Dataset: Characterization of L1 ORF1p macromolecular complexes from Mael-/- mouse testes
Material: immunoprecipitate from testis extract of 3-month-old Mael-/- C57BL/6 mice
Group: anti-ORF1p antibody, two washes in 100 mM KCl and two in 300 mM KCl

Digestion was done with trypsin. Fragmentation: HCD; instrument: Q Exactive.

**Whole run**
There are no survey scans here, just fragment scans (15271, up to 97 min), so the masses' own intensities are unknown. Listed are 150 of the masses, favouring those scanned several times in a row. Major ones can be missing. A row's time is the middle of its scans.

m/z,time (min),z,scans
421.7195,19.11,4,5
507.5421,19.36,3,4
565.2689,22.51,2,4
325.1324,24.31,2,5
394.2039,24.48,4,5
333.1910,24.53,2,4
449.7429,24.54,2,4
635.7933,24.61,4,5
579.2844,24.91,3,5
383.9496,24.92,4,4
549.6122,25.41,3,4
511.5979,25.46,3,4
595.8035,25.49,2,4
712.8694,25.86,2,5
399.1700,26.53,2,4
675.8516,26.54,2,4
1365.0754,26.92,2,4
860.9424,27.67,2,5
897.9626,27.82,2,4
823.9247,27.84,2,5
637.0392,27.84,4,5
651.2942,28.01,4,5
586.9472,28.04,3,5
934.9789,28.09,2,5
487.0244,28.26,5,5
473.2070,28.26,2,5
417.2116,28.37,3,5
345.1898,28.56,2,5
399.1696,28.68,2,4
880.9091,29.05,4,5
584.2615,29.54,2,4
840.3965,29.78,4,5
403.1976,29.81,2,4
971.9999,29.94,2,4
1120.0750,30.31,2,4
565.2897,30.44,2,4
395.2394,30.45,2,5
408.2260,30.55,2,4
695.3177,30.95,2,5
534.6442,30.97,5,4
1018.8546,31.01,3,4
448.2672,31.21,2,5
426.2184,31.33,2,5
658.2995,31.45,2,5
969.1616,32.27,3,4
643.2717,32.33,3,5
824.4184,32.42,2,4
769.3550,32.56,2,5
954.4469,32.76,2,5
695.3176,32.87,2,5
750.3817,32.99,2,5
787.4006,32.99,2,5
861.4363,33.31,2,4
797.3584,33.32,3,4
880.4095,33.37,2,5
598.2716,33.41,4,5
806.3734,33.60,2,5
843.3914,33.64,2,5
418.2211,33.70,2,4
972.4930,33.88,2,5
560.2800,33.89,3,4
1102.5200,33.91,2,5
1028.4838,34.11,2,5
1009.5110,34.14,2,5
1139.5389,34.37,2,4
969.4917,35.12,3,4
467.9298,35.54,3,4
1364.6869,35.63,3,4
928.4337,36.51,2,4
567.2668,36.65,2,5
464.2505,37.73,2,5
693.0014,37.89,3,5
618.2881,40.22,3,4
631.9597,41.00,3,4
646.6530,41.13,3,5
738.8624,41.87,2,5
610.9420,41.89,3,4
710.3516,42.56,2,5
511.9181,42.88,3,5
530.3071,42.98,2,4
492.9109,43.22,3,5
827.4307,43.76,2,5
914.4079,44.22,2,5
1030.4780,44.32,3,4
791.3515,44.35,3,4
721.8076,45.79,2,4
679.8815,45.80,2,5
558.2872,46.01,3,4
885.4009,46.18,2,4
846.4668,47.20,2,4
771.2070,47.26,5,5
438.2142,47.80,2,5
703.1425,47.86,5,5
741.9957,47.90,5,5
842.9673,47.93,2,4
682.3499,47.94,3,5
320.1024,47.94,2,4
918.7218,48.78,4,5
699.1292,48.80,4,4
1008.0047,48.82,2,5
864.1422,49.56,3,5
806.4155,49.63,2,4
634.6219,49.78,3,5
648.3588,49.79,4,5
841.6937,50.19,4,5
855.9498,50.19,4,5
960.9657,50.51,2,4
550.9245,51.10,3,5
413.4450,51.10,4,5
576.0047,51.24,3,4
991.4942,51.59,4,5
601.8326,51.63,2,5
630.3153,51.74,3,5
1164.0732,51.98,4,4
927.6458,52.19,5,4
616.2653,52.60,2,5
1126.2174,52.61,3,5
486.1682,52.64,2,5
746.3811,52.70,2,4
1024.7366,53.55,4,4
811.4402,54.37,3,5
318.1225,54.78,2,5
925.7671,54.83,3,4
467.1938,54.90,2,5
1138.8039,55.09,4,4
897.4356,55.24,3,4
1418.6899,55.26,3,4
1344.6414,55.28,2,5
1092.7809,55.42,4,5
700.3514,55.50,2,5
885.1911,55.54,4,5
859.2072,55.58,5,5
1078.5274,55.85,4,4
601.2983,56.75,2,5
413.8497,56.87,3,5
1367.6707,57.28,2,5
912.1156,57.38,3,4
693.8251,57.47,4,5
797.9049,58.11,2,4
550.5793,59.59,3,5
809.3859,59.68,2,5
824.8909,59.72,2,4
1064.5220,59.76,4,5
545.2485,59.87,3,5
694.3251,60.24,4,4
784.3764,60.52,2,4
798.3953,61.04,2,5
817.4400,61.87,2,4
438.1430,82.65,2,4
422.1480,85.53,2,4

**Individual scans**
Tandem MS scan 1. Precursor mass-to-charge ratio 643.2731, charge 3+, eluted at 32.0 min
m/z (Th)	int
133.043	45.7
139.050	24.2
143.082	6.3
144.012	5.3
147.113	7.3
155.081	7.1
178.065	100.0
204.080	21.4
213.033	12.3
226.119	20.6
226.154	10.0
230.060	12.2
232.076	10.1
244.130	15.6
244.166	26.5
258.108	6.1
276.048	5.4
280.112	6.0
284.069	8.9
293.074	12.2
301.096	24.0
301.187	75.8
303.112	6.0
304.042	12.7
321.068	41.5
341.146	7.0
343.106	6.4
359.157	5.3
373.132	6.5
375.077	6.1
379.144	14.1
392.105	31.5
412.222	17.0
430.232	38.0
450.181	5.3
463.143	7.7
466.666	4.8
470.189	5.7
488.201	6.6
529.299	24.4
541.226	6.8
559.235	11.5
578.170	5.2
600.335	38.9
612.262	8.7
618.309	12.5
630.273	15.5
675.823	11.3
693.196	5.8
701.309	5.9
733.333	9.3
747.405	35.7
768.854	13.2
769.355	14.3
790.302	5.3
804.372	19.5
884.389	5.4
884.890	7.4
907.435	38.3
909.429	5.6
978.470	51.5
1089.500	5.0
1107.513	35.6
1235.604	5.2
Assigned peaks:
- a1, 133.04
- int AA, 143.08
- y1, 147.11
- int GP, 155.08
- int C[Carbamidomethyl]A-28, 204.08
- y2-18, 226.15
- int C[Carbamidomethyl]A, 232.08
- int DK, 244.13
- y2, 244.17
- int AAD, 258.11
- a2, 293.07
- y3, 301.19
- int C[Carbamidomethyl]AA, 303.11
- b2, 321.07
- int DDK, 359.16
- int AC[Carbamidomethyl]F, 379.14
- b3, 392.11
- y4-18, 412.22
- y4, 430.23
- int AC[Carbamidomethyl]FA, 450.18
- b4, 463.14
- b8-18^2, 466.67
- int DDKE, 488.20
- y5, 529.30
- b5, 578.17
- y6, 600.34
- y11^2, 618.31
- y12^2, 675.82
- b6, 693.20
- y13^2, 733.33
- y7, 747.41
- y14^2, 768.85
- y14^2 M+1, 769.36
- y15^2, 804.37
- y16^2, 884.39
- y16^2 M+1, 884.89
- y8, 907.44
- y9, 978.47
- y10-18, 1089.50
- y10, 1107.51
- y11, 1235.60
Plausible peptides:
1. C[Carbamidomethyl]C[Carbamidomethyl]AADDKEAC[Carbamidomethyl]FAVEGPK, probability 99%

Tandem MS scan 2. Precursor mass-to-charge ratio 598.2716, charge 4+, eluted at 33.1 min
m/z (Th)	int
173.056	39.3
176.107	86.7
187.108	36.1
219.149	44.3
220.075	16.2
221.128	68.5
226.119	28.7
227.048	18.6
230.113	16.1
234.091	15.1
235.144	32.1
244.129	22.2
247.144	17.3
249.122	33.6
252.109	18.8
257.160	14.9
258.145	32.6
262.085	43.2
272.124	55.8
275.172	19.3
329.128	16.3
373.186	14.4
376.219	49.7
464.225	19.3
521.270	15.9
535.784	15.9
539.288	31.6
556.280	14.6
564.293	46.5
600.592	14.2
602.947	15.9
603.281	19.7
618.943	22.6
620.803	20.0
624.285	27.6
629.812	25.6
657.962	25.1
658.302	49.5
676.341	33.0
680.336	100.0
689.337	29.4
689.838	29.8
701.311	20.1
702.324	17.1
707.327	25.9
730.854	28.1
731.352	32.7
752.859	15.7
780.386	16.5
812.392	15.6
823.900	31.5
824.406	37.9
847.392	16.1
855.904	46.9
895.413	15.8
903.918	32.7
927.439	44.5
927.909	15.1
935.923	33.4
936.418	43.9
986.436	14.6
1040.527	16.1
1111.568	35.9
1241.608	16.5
Assigned peaks:
- b2, 173.06
- int SV, 187.11
- int VF-28, 219.15
- int FT-28, 221.13
- y5^3, 226.12
- int TQ, 230.11
- int TC[Carbamidomethyl]-28, 234.09
- a3, 244.13
- int VF, 247.14
- int FT, 249.12
- int HN, 252.11
- y2-18, 257.16
- y2-17, 258.15
- int TC[Carbamidomethyl], 262.09
- b3, 272.12
- y2, 275.17
- y3, 376.22
- y7^2, 464.23
- y4-18, 521.27
- y4, 539.29
- y9^2, 556.28
- y10^2, 620.80
- y15^3, 624.29
- y16^3, 657.96
- y16^3 M+1, 658.30
- y5, 676.34
- y11-18^2, 680.34
- y11^2, 689.34
- y11^2 M+1, 689.84
- y13-64^2, 780.39
- y13^2, 812.39
- y14-64^2, 823.90
- y14-64^2 M+1, 824.41
- y14-17^2, 847.39
- y14^2, 855.90
- y15-64^2, 903.92
- y7, 927.44
- y15^2, 935.92
- y15^2 M+1, 936.42
- y16^2, 986.44
- y8, 1040.53
- y9, 1111.57
Plausible peptides:
1. GDVFTC[Carbamidomethyl]SVM[Oxidation]HEALHNHYTQK, probability 99%

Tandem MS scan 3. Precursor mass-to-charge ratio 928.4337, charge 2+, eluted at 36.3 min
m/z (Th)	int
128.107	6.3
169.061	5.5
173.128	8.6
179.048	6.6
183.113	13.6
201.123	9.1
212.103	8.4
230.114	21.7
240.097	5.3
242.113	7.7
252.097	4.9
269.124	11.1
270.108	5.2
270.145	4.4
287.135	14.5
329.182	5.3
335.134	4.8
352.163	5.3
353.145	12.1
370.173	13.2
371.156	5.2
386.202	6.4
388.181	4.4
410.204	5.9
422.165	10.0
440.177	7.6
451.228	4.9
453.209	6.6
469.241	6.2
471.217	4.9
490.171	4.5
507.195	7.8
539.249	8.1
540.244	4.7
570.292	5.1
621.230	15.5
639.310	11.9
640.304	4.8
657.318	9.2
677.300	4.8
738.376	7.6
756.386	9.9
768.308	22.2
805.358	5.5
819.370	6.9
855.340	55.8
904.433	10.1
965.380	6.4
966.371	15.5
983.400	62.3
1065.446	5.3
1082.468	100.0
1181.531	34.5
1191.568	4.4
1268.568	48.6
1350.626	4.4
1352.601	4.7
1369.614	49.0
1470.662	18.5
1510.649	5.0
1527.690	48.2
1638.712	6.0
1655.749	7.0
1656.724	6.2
Assigned peaks:
- a2, 173.13
- y1, 179.05
- b2-18, 183.11
- b2, 201.12
- int TQ-18, 212.10
- int TQ, 230.11
- int TQG-18, 269.12
- int TQG, 287.14
- b3, 329.18
- b4, 386.20
- int TQGT, 388.18
- b5-18, 469.24
- y4-17, 490.17
- y4, 507.20
- b6-18, 570.29
- b7-18, 657.32
- b8-18, 756.39
- y6, 768.31
- y15-18^2, 819.37
- y7, 855.34
- y8-18, 965.38
- y8-17, 966.37
- y8, 983.40
- y9-17, 1065.45
- y9, 1082.47
- y10, 1181.53
- y11, 1268.57
- y12, 1369.61
- y13, 1470.66
- y14-17, 1510.65
- y14, 1527.69
- y15-17, 1638.71
- y15, 1655.75
Plausible peptides:
1. VTQGTTSVVQSFNRGDC[Carbamidomethyl], probability 99%

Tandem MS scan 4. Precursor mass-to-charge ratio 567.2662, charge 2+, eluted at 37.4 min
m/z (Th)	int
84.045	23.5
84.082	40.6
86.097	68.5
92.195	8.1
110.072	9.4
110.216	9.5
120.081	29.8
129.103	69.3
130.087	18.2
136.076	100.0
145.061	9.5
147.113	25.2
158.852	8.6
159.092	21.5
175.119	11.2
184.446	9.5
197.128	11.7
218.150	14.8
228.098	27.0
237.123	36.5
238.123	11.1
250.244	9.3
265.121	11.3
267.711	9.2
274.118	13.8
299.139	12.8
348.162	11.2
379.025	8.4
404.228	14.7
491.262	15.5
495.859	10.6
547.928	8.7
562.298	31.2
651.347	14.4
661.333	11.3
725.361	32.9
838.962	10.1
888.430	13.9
Assigned peaks:
- Imm-K-17, 84.08
- y1-18, 129.10
- y1-17, 130.09
- Imm-Y, 136.08
- b2, 145.06
- y1, 147.11
- Imm-W, 159.09
- y2, 218.15
- b3-18, 228.10
- int SW, 274.12
- y3, 404.23
- y4, 491.26
- y5, 562.30
- y6, 725.36
- y7, 888.43
Plausible peptides:
1. GSTYYASWAK, probability 99%

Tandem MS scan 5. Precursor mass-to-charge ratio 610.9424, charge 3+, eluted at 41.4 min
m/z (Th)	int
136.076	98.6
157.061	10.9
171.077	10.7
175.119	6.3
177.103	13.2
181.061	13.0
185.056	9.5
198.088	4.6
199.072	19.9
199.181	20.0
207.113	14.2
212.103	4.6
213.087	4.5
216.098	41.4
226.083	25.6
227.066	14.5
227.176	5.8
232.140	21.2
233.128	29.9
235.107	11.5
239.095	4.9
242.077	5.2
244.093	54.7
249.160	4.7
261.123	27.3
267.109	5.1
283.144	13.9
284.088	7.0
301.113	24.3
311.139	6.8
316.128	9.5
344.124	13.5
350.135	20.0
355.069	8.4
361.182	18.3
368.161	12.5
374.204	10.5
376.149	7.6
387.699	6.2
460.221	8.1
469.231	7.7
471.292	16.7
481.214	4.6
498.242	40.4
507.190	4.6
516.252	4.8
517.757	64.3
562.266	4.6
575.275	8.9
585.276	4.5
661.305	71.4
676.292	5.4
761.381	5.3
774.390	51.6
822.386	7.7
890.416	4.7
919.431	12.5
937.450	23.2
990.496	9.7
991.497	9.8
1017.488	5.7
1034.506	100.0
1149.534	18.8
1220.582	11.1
Assigned peaks:
- Imm-Y, 136.08
- y1, 175.12
- int YA-28, 207.11
- int DP, 213.09
- a2, 216.10
- b2-18, 226.08
- b2-17, 227.07
- y2, 232.14
- int PY-28, 233.13
- int YA, 235.11
- b2, 244.09
- int PY, 261.12
- int HE, 267.11
- int FY-28, 283.14
- b3-17, 284.09
- b3, 301.11
- int FY, 311.14
- int YAD, 350.14
- y3, 361.18
- int GFY, 368.16
- int PYL, 374.20
- int DPY, 376.15
- y6^2, 387.70
- y7-18^2, 460.22
- y7^2, 469.23
- y4-17, 481.21
- y4, 498.24
- y8^2, 517.76
- y9^2, 575.28
- y5, 661.31
- y6, 774.39
- y7, 937.45
- y8-17, 1017.49
- y8, 1034.51
- y9, 1149.53
Plausible peptides:
1. NEGFYADPYLYHEGR, probability 99%

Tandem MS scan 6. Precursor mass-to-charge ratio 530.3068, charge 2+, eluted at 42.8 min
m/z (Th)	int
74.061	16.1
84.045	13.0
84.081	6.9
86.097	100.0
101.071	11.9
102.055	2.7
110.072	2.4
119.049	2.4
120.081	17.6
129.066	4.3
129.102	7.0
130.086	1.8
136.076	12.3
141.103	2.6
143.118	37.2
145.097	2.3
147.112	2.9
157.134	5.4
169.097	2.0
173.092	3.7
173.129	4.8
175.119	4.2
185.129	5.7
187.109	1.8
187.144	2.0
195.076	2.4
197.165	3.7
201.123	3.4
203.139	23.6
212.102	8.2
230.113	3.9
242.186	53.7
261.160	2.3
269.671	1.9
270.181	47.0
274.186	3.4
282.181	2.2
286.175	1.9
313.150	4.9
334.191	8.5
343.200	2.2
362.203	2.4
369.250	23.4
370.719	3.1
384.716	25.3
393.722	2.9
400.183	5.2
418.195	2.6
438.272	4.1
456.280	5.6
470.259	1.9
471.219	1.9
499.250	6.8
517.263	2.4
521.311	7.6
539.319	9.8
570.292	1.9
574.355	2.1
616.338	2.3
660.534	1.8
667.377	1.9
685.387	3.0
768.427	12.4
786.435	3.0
Assigned peaks:
- Imm-T, 74.06
- Imm-Q-17, 84.05
- Imm-L/I, 86.10
- Imm-Q, 101.07
- a1, 143.12
- int TA-28, 145.10
- int VS-18, 169.10
- int TA, 173.09
- y2-18, 185.13
- int VS, 187.11
- y2, 203.14
- int TQ-18, 212.10
- int TQ, 230.11
- a2, 242.19
- b2, 270.18
- int VVS, 286.18
- b3, 369.25
- int STQT, 418.20
- b4-18, 438.27
- b4, 456.28
- b5-18, 539.32
- b6-18, 667.38
- b6, 685.39
- b7-18, 768.43
- b7, 786.44
Plausible peptides:
1. [Carbamidomethyl]-LVVSTQTALA, probability 70%
2. anything else, probability 30%

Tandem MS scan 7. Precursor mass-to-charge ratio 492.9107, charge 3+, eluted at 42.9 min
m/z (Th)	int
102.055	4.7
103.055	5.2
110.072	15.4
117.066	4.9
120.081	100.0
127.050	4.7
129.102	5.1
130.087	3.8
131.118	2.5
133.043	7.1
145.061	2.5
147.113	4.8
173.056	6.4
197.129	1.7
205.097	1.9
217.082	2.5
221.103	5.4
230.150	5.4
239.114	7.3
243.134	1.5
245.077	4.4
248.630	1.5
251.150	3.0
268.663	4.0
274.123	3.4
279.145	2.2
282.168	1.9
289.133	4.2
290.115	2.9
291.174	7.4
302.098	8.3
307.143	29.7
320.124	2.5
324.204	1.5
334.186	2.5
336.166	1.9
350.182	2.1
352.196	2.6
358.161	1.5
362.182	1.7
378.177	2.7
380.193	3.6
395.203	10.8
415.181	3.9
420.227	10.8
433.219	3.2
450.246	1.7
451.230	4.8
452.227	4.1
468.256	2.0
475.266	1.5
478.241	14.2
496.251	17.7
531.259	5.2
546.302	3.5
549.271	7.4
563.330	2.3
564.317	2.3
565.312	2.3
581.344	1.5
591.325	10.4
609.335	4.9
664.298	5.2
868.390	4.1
Assigned peaks:
- Imm-E, 102.06
- Imm-H, 110.07
- a1, 117.07
- Imm-F, 120.08
- y1-18, 129.10
- y1-17, 130.09
- Imm-C(cam), 133.04
- b1, 145.06
- y1, 147.11
- int GD, 173.06
- int FG, 205.10
- int DE-28, 217.08
- int HT-18, 221.10
- a2, 230.15
- int HT, 239.11
- int EL, 243.13
- int DE, 245.08
- b4^2, 248.63
- int LH, 251.15
- int LC[Carbamidomethyl], 274.12
- y2-18, 289.13
- y2-17, 290.12
- int GDE, 302.10
- y2, 307.14
- int FGD, 320.12
- int LHT-18, 334.19
- int LHT, 352.20
- int DEL, 358.16
- b3, 395.20
- int GDEL, 415.18
- y3, 420.23
- a4, 468.26
- b4-18, 478.24
- b4, 496.25
- y4-18, 531.26
- y4, 549.27
- a5, 581.34
- b5-18, 591.33
- b5, 609.34
- y5, 664.30
- y7, 868.39
Plausible peptides:
1. [Carbamidomethyl]-SLHTLFGDELC[Carbamidomethyl]K, probability 85%
2. anything else, probability 15%

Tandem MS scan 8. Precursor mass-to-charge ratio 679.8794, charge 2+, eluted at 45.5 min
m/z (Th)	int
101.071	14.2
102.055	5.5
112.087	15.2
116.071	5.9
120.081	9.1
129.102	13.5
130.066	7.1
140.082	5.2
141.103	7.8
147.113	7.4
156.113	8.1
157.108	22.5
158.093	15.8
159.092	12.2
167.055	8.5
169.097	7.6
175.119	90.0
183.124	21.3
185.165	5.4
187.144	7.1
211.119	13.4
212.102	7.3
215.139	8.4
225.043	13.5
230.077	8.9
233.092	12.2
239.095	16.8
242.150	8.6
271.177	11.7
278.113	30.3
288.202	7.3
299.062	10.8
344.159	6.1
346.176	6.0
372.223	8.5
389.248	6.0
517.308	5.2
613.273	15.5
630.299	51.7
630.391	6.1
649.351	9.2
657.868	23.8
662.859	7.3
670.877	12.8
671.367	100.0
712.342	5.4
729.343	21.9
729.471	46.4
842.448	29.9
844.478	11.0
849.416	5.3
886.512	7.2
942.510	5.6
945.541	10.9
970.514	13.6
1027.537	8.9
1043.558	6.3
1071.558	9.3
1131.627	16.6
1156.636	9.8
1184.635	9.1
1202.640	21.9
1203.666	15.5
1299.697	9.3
Assigned peaks:
- Imm-Q, 101.07
- Imm-R-17, 112.09
- y1-18, 157.11
- y1-17, 158.09
- Imm-W, 159.09
- y1, 175.12
- int TL-28, 187.14
- b2-17, 211.12
- int TL, 215.14
- int IQ, 242.15
- y2-17, 271.18
- y2, 288.20
- y3-17, 372.22
- y3, 389.25
- y4, 517.31
- b5-17, 613.27
- b5, 630.30
- y5, 630.39
- parent-18^2, 670.88
- parent-17^2, 671.37
- b6-17, 712.34
- y6, 729.47
- b7, 842.45
- y7, 844.48
- a8, 942.51
- y8, 945.54
- b8, 970.51
- a9, 1043.56
- b9, 1071.56
- y9, 1131.63
- b10, 1184.64
- y10, 1202.64
Plausible peptides:
1. RAWTDVIQTLR, probability 99%

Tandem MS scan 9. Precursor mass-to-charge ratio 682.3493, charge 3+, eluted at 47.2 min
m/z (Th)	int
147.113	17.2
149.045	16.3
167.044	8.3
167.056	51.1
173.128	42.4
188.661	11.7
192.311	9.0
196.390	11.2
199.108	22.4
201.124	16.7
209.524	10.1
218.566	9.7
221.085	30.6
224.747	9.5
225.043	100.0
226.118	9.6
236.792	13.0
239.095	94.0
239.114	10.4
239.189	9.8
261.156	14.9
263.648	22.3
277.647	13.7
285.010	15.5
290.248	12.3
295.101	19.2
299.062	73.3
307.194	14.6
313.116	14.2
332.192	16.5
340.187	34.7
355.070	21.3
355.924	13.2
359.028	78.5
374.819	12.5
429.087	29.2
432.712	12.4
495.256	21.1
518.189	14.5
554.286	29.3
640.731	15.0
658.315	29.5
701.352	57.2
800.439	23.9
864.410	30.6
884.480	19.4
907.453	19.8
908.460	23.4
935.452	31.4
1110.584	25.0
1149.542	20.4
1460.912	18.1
Assigned peaks:
- y1, 147.11
- y2, 261.16
- b4^2, 277.65
- y3, 332.19
- int PEL, 340.19
- b6^2, 432.71
- y4, 495.26
- b4, 554.29
- y5, 658.32
- b5, 701.35
- b6, 864.41
- y7, 884.48
- a7, 907.45
- b7, 935.45
- y9, 1110.58
Plausible peptides:
1. RHPYFYAPELLYYANK, probability 99%

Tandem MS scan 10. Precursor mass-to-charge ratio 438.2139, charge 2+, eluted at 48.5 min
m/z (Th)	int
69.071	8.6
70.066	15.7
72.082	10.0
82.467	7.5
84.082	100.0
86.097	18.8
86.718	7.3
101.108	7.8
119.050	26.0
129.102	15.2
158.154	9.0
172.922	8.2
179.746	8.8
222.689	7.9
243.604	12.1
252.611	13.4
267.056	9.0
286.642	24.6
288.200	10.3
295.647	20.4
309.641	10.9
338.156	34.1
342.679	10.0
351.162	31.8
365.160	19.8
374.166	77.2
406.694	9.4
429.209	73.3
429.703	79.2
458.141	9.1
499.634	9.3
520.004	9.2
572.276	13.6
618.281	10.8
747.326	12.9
Assigned peaks:
- Imm-K-17, 84.08
- a1, 101.11
- b5^2, 286.64
- y5^2, 309.64
- b6^2, 351.16
- y6-18^2, 365.16
- y6^2, 374.17
- parent-18^2, 429.21
- parent-17^2, 429.70
- b5, 572.28
- y5, 618.28
- y6, 747.33
Plausible peptides:
1. KEQGEER, probability 75%
2. anything else, probability 25%

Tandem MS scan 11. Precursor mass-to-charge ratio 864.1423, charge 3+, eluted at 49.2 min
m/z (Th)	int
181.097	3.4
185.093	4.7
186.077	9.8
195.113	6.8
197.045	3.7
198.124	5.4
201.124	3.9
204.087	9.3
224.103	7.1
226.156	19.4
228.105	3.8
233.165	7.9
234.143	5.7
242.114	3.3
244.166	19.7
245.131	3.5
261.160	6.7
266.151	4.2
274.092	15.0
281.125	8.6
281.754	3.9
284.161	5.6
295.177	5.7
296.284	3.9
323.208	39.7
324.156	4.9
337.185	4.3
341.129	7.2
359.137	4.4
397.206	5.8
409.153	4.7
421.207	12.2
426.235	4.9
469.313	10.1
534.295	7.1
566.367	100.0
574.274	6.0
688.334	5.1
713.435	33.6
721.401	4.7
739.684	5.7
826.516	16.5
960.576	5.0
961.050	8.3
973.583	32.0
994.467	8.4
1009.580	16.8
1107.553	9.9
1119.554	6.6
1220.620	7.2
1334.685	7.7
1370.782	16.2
Assigned peaks:
- int PS, 185.09
- int PP, 195.11
- b2-18, 198.12
- int GPS-18, 224.10
- y2-18, 226.16
- int FI-28, 233.17
- int GPS, 242.11
- y2, 244.17
- int FP, 245.13
- int FI, 261.16
- int PSV-18, 266.15
- int PSV, 284.16
- b3-18, 295.18
- int PPK, 323.21
- int PPE, 324.16
- int PTC[Carbamidomethyl]-18, 341.13
- int PTC[Carbamidomethyl], 359.14
- b4-17, 397.21
- int PPPE, 421.21
- y4, 469.31
- int PPPEL, 534.30
- y5, 566.37
- b5, 574.27
- y6, 713.44
- y7, 826.52
- y8, 973.58
- b9, 994.47
- b10, 1107.55
- b11, 1220.62
- b13, 1334.69
- y13, 1370.78
Plausible peptides:
1. SKPTC[Carbamidomethyl]PPPELLGGPSVFIFPPKPK, probability 90%

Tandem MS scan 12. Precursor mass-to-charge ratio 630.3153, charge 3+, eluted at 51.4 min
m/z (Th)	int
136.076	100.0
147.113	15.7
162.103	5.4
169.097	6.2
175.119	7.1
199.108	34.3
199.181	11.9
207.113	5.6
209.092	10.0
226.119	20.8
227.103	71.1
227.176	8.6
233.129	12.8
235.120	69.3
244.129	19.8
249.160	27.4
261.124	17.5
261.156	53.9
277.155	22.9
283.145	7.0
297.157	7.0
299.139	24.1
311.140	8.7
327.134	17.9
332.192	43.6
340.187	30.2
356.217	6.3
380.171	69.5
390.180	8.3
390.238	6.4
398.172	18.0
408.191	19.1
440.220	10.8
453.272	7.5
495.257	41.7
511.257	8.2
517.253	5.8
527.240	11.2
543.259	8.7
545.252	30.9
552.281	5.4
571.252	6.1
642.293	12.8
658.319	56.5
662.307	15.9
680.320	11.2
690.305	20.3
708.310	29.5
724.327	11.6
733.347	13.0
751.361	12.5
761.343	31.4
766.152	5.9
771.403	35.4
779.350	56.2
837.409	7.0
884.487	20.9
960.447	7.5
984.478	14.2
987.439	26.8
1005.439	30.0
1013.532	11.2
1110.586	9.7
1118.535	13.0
Relative to scan 9, the neutral mass is about 156.10 Da lighter. Recurring here: scan 9's y1, y2, y3, y4, y5, y7 and y9. Moved by the same mass: scan 9's b5 to 545.25 (b4 here), b6 to 708.31 (b5 here), b7 to 779.35 (b6 here).
Assigned peaks:
- Imm-Y, 136.08
- y1, 147.11
- int AP, 169.10
- int PE-28, 199.11
- int LL-28, 199.18
- int PE-18, 209.09
- int PE, 227.10
- int LL, 227.18
- int PY-28, 233.13
- b2, 235.12
- y2-17, 244.13
- int LY-28, 249.16
- int PY, 261.12
- y2, 261.16
- int LY, 277.16
- int YF-28, 283.15
- int YY-28, 299.14
- int YF, 311.14
- int YY, 327.13
- y3, 332.19
- int PEL, 340.19
- int ELL, 356.22
- b3-18, 380.17
- b6^2, 390.18
- int LLY, 390.24
- int YYA, 398.17
- int PYF, 408.19
- int LYY, 440.22
- int PELL, 453.27
- y4, 495.26
- int LYYA, 511.26
- a4, 517.25
- b4-18, 527.24
- b4, 545.25
- y13^3, 552.28
- int PYFY, 571.25
- int PYFYA, 642.29
- y5, 658.32
- a5, 680.32
- b5-18, 690.31
- b5, 708.31
- a6, 751.36
- b6-18, 761.34
- y6, 771.40
- b6, 779.35
- y7, 884.49
- b8-18, 987.44
- b8, 1005.44
- y8, 1013.53
- y9, 1110.59
- b9, 1118.54
Plausible peptides:
1. HPYFYAPELLYYANK, probability 99%

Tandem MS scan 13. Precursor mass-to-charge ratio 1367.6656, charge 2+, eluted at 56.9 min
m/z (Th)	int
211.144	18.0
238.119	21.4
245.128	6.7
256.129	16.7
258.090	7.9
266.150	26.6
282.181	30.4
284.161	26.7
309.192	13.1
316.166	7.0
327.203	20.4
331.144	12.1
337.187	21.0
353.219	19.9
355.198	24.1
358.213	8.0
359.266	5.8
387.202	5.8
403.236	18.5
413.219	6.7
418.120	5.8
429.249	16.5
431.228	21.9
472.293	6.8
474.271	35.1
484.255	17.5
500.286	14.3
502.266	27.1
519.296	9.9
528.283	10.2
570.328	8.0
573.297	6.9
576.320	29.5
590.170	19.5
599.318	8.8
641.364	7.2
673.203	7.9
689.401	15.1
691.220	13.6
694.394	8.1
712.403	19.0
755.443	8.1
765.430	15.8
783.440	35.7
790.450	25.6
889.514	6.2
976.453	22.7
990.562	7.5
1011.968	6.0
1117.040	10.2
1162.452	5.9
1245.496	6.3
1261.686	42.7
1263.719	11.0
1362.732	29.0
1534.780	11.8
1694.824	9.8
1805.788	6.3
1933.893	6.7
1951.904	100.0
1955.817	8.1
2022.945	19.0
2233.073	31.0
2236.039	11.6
Assigned peaks:
- int PL, 211.14
- b3-18, 238.12
- int FP, 245.13
- b3, 256.13
- int PC[Carbamidomethyl], 258.09
- int PSV-18, 266.15
- int PLA, 282.18
- int PSV, 284.16
- a4, 327.20
- int LGC[Carbamidomethyl], 331.14
- b4-18, 337.19
- b4, 355.20
- int FPL, 358.21
- y3, 359.27
- int PC[Carbamidomethyl]C[Carbamidomethyl], 418.12
- int FPLA, 429.25
- int PSVF, 431.23
- a5, 474.27
- b5-18, 484.26
- b5, 502.27
- y4, 519.30
- int PSVFP, 528.28
- y5, 576.32
- int PC[Carbamidomethyl]C[Carbamidomethyl]GD, 590.17
- b6, 599.32
- int PSVFPL, 641.36
- y6, 689.40
- int PC[Carbamidomethyl]C[Carbamidomethyl]GDT, 691.22
- b7-18, 694.39
- b7, 712.40
- a8, 755.44
- b8-18, 765.43
- b8, 783.44
- y7, 790.45
- y8, 889.51
- y18^2, 976.45
- y9, 990.56
- y19^2, 1011.97
- y21^2, 1117.04
- y12, 1261.69
- y13, 1362.73
- y15, 1534.78
- y16, 1694.82
- y18-18, 1933.89
- y18, 1951.90
- y19, 2022.95
- y21, 2233.07
Plausible peptides:
1. APSVFPLAPC[Carbamidomethyl]C[Carbamidomethyl]GDTPSSTVTLGC[Carbamidomethyl]LVK, probability 99%

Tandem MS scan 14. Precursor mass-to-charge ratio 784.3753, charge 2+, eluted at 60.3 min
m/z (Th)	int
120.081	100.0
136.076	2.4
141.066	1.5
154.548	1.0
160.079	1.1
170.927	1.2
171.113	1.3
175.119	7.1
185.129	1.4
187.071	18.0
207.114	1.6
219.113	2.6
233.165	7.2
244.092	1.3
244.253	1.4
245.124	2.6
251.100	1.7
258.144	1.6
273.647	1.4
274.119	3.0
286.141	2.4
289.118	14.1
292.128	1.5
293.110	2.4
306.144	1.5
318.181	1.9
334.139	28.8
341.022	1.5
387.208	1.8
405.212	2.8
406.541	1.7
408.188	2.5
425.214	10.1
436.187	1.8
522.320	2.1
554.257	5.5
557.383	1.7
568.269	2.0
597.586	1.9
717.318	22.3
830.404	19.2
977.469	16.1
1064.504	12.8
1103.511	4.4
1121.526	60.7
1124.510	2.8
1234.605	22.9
Assigned peaks:
- Imm-F, 120.08
- Imm-Y, 136.08
- int LG, 171.11
- y1, 175.12
- b2, 187.07
- int AF, 219.11
- y2-17, 245.12
- int YS, 251.10
- int LGS, 258.14
- int GSF-18, 274.12
- int GSF, 292.13
- a3, 306.14
- int FLG, 318.18
- b3, 334.14
- int FLGS, 405.21
- y3-17, 408.19
- y3, 425.21
- y4, 554.26
- y5, 717.32
- y6, 830.40
- y7, 977.47
- y8, 1064.50
- y9-18, 1103.51
- y9, 1121.53
- y10, 1234.61
Plausible peptides:
1. DAFLGSFLYEYSR, probability 99%

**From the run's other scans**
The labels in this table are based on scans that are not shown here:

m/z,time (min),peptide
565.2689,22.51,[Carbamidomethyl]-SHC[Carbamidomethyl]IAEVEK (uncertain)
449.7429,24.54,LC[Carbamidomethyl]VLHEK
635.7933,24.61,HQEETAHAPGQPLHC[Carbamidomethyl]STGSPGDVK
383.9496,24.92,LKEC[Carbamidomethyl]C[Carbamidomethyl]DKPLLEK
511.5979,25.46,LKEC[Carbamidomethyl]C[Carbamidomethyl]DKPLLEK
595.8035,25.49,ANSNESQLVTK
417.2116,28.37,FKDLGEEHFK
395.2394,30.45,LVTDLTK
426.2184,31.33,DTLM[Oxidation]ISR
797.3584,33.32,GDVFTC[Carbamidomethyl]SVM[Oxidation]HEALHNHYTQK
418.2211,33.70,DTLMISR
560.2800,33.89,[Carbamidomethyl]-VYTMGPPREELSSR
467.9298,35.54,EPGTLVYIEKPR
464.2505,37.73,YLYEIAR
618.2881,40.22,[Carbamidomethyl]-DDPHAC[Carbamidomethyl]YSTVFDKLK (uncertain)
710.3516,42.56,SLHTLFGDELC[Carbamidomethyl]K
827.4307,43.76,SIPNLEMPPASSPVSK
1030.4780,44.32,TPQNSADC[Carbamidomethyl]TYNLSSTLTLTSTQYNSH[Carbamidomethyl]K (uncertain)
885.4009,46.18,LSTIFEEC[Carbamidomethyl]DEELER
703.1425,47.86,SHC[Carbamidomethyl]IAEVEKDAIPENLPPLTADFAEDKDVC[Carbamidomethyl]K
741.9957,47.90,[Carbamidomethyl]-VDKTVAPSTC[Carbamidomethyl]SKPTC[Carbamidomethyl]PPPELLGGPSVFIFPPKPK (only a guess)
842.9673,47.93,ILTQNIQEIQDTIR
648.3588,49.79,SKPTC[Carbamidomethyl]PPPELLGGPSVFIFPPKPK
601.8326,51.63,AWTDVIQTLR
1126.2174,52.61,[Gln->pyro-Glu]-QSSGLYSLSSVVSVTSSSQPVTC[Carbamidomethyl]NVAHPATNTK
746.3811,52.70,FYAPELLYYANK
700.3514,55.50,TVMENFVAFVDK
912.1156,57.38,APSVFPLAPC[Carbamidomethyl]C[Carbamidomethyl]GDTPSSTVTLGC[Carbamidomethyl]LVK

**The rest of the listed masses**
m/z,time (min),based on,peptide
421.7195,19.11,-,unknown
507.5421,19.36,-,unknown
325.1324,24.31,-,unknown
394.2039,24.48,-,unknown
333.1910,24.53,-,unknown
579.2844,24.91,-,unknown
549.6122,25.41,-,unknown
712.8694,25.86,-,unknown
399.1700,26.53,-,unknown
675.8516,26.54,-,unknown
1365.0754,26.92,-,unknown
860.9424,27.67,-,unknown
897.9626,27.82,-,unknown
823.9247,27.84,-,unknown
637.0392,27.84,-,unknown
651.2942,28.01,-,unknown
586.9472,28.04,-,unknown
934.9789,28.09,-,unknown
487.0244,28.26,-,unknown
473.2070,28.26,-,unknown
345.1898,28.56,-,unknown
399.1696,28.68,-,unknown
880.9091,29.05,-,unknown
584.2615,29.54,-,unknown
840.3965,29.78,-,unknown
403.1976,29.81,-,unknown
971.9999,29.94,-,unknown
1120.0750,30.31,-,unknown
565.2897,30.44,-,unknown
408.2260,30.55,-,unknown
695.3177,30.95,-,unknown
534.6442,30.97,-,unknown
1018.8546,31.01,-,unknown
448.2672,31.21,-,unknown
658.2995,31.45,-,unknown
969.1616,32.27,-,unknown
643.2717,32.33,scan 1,C[Carbamidomethyl]C[Carbamidomethyl]AADDKEAC[Carbamidomethyl]FAVEGPK
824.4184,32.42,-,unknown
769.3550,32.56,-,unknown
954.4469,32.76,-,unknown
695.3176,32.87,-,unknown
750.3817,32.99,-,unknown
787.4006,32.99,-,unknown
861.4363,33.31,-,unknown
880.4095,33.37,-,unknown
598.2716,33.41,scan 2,GDVFTC[Carbamidomethyl]SVM[Oxidation]HEALHNHYTQK
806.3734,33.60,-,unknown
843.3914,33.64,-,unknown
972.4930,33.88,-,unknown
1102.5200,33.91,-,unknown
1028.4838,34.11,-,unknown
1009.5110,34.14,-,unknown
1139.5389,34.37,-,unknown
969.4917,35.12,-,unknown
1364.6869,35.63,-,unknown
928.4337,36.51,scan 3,VTQGTTSVVQSFNRGDC[Carbamidomethyl]
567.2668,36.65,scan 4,GSTYYASWAK
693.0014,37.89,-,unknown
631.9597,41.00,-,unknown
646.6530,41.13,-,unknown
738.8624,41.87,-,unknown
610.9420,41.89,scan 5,NEGFYADPYLYHEGR
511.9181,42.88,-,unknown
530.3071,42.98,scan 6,[Carbamidomethyl]-LVVSTQTALA (uncertain)
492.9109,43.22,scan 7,[Carbamidomethyl]-SLHTLFGDELC[Carbamidomethyl]K
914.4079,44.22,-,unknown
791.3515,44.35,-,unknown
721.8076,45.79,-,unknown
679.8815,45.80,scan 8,RAWTDVIQTLR
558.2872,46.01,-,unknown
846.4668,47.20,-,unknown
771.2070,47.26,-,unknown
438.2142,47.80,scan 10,KEQGEER (uncertain)
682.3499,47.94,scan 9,RHPYFYAPELLYYANK
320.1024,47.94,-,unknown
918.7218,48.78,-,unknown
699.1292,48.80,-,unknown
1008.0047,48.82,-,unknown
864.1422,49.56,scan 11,SKPTC[Carbamidomethyl]PPPELLGGPSVFIFPPKPK
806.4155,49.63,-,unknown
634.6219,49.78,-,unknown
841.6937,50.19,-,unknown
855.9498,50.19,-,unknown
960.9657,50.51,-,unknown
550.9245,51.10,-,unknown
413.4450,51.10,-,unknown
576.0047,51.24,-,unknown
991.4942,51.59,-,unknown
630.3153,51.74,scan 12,HPYFYAPELLYYANK
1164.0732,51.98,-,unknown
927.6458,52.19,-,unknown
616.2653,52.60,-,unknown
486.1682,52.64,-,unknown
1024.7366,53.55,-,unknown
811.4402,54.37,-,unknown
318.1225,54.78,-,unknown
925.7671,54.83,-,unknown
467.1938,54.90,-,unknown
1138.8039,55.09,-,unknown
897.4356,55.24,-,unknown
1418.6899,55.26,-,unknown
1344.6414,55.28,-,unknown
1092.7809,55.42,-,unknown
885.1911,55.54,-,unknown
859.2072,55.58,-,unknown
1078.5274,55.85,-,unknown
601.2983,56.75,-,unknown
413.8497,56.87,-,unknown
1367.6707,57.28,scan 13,APSVFPLAPC[Carbamidomethyl]C[Carbamidomethyl]GDTPSSTVTLGC[Carbamidomethyl]LVK
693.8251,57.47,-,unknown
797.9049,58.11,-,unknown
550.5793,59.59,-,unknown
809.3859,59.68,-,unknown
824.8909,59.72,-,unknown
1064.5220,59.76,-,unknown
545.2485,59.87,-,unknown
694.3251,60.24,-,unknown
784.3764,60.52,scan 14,DAFLGSFLYEYSR
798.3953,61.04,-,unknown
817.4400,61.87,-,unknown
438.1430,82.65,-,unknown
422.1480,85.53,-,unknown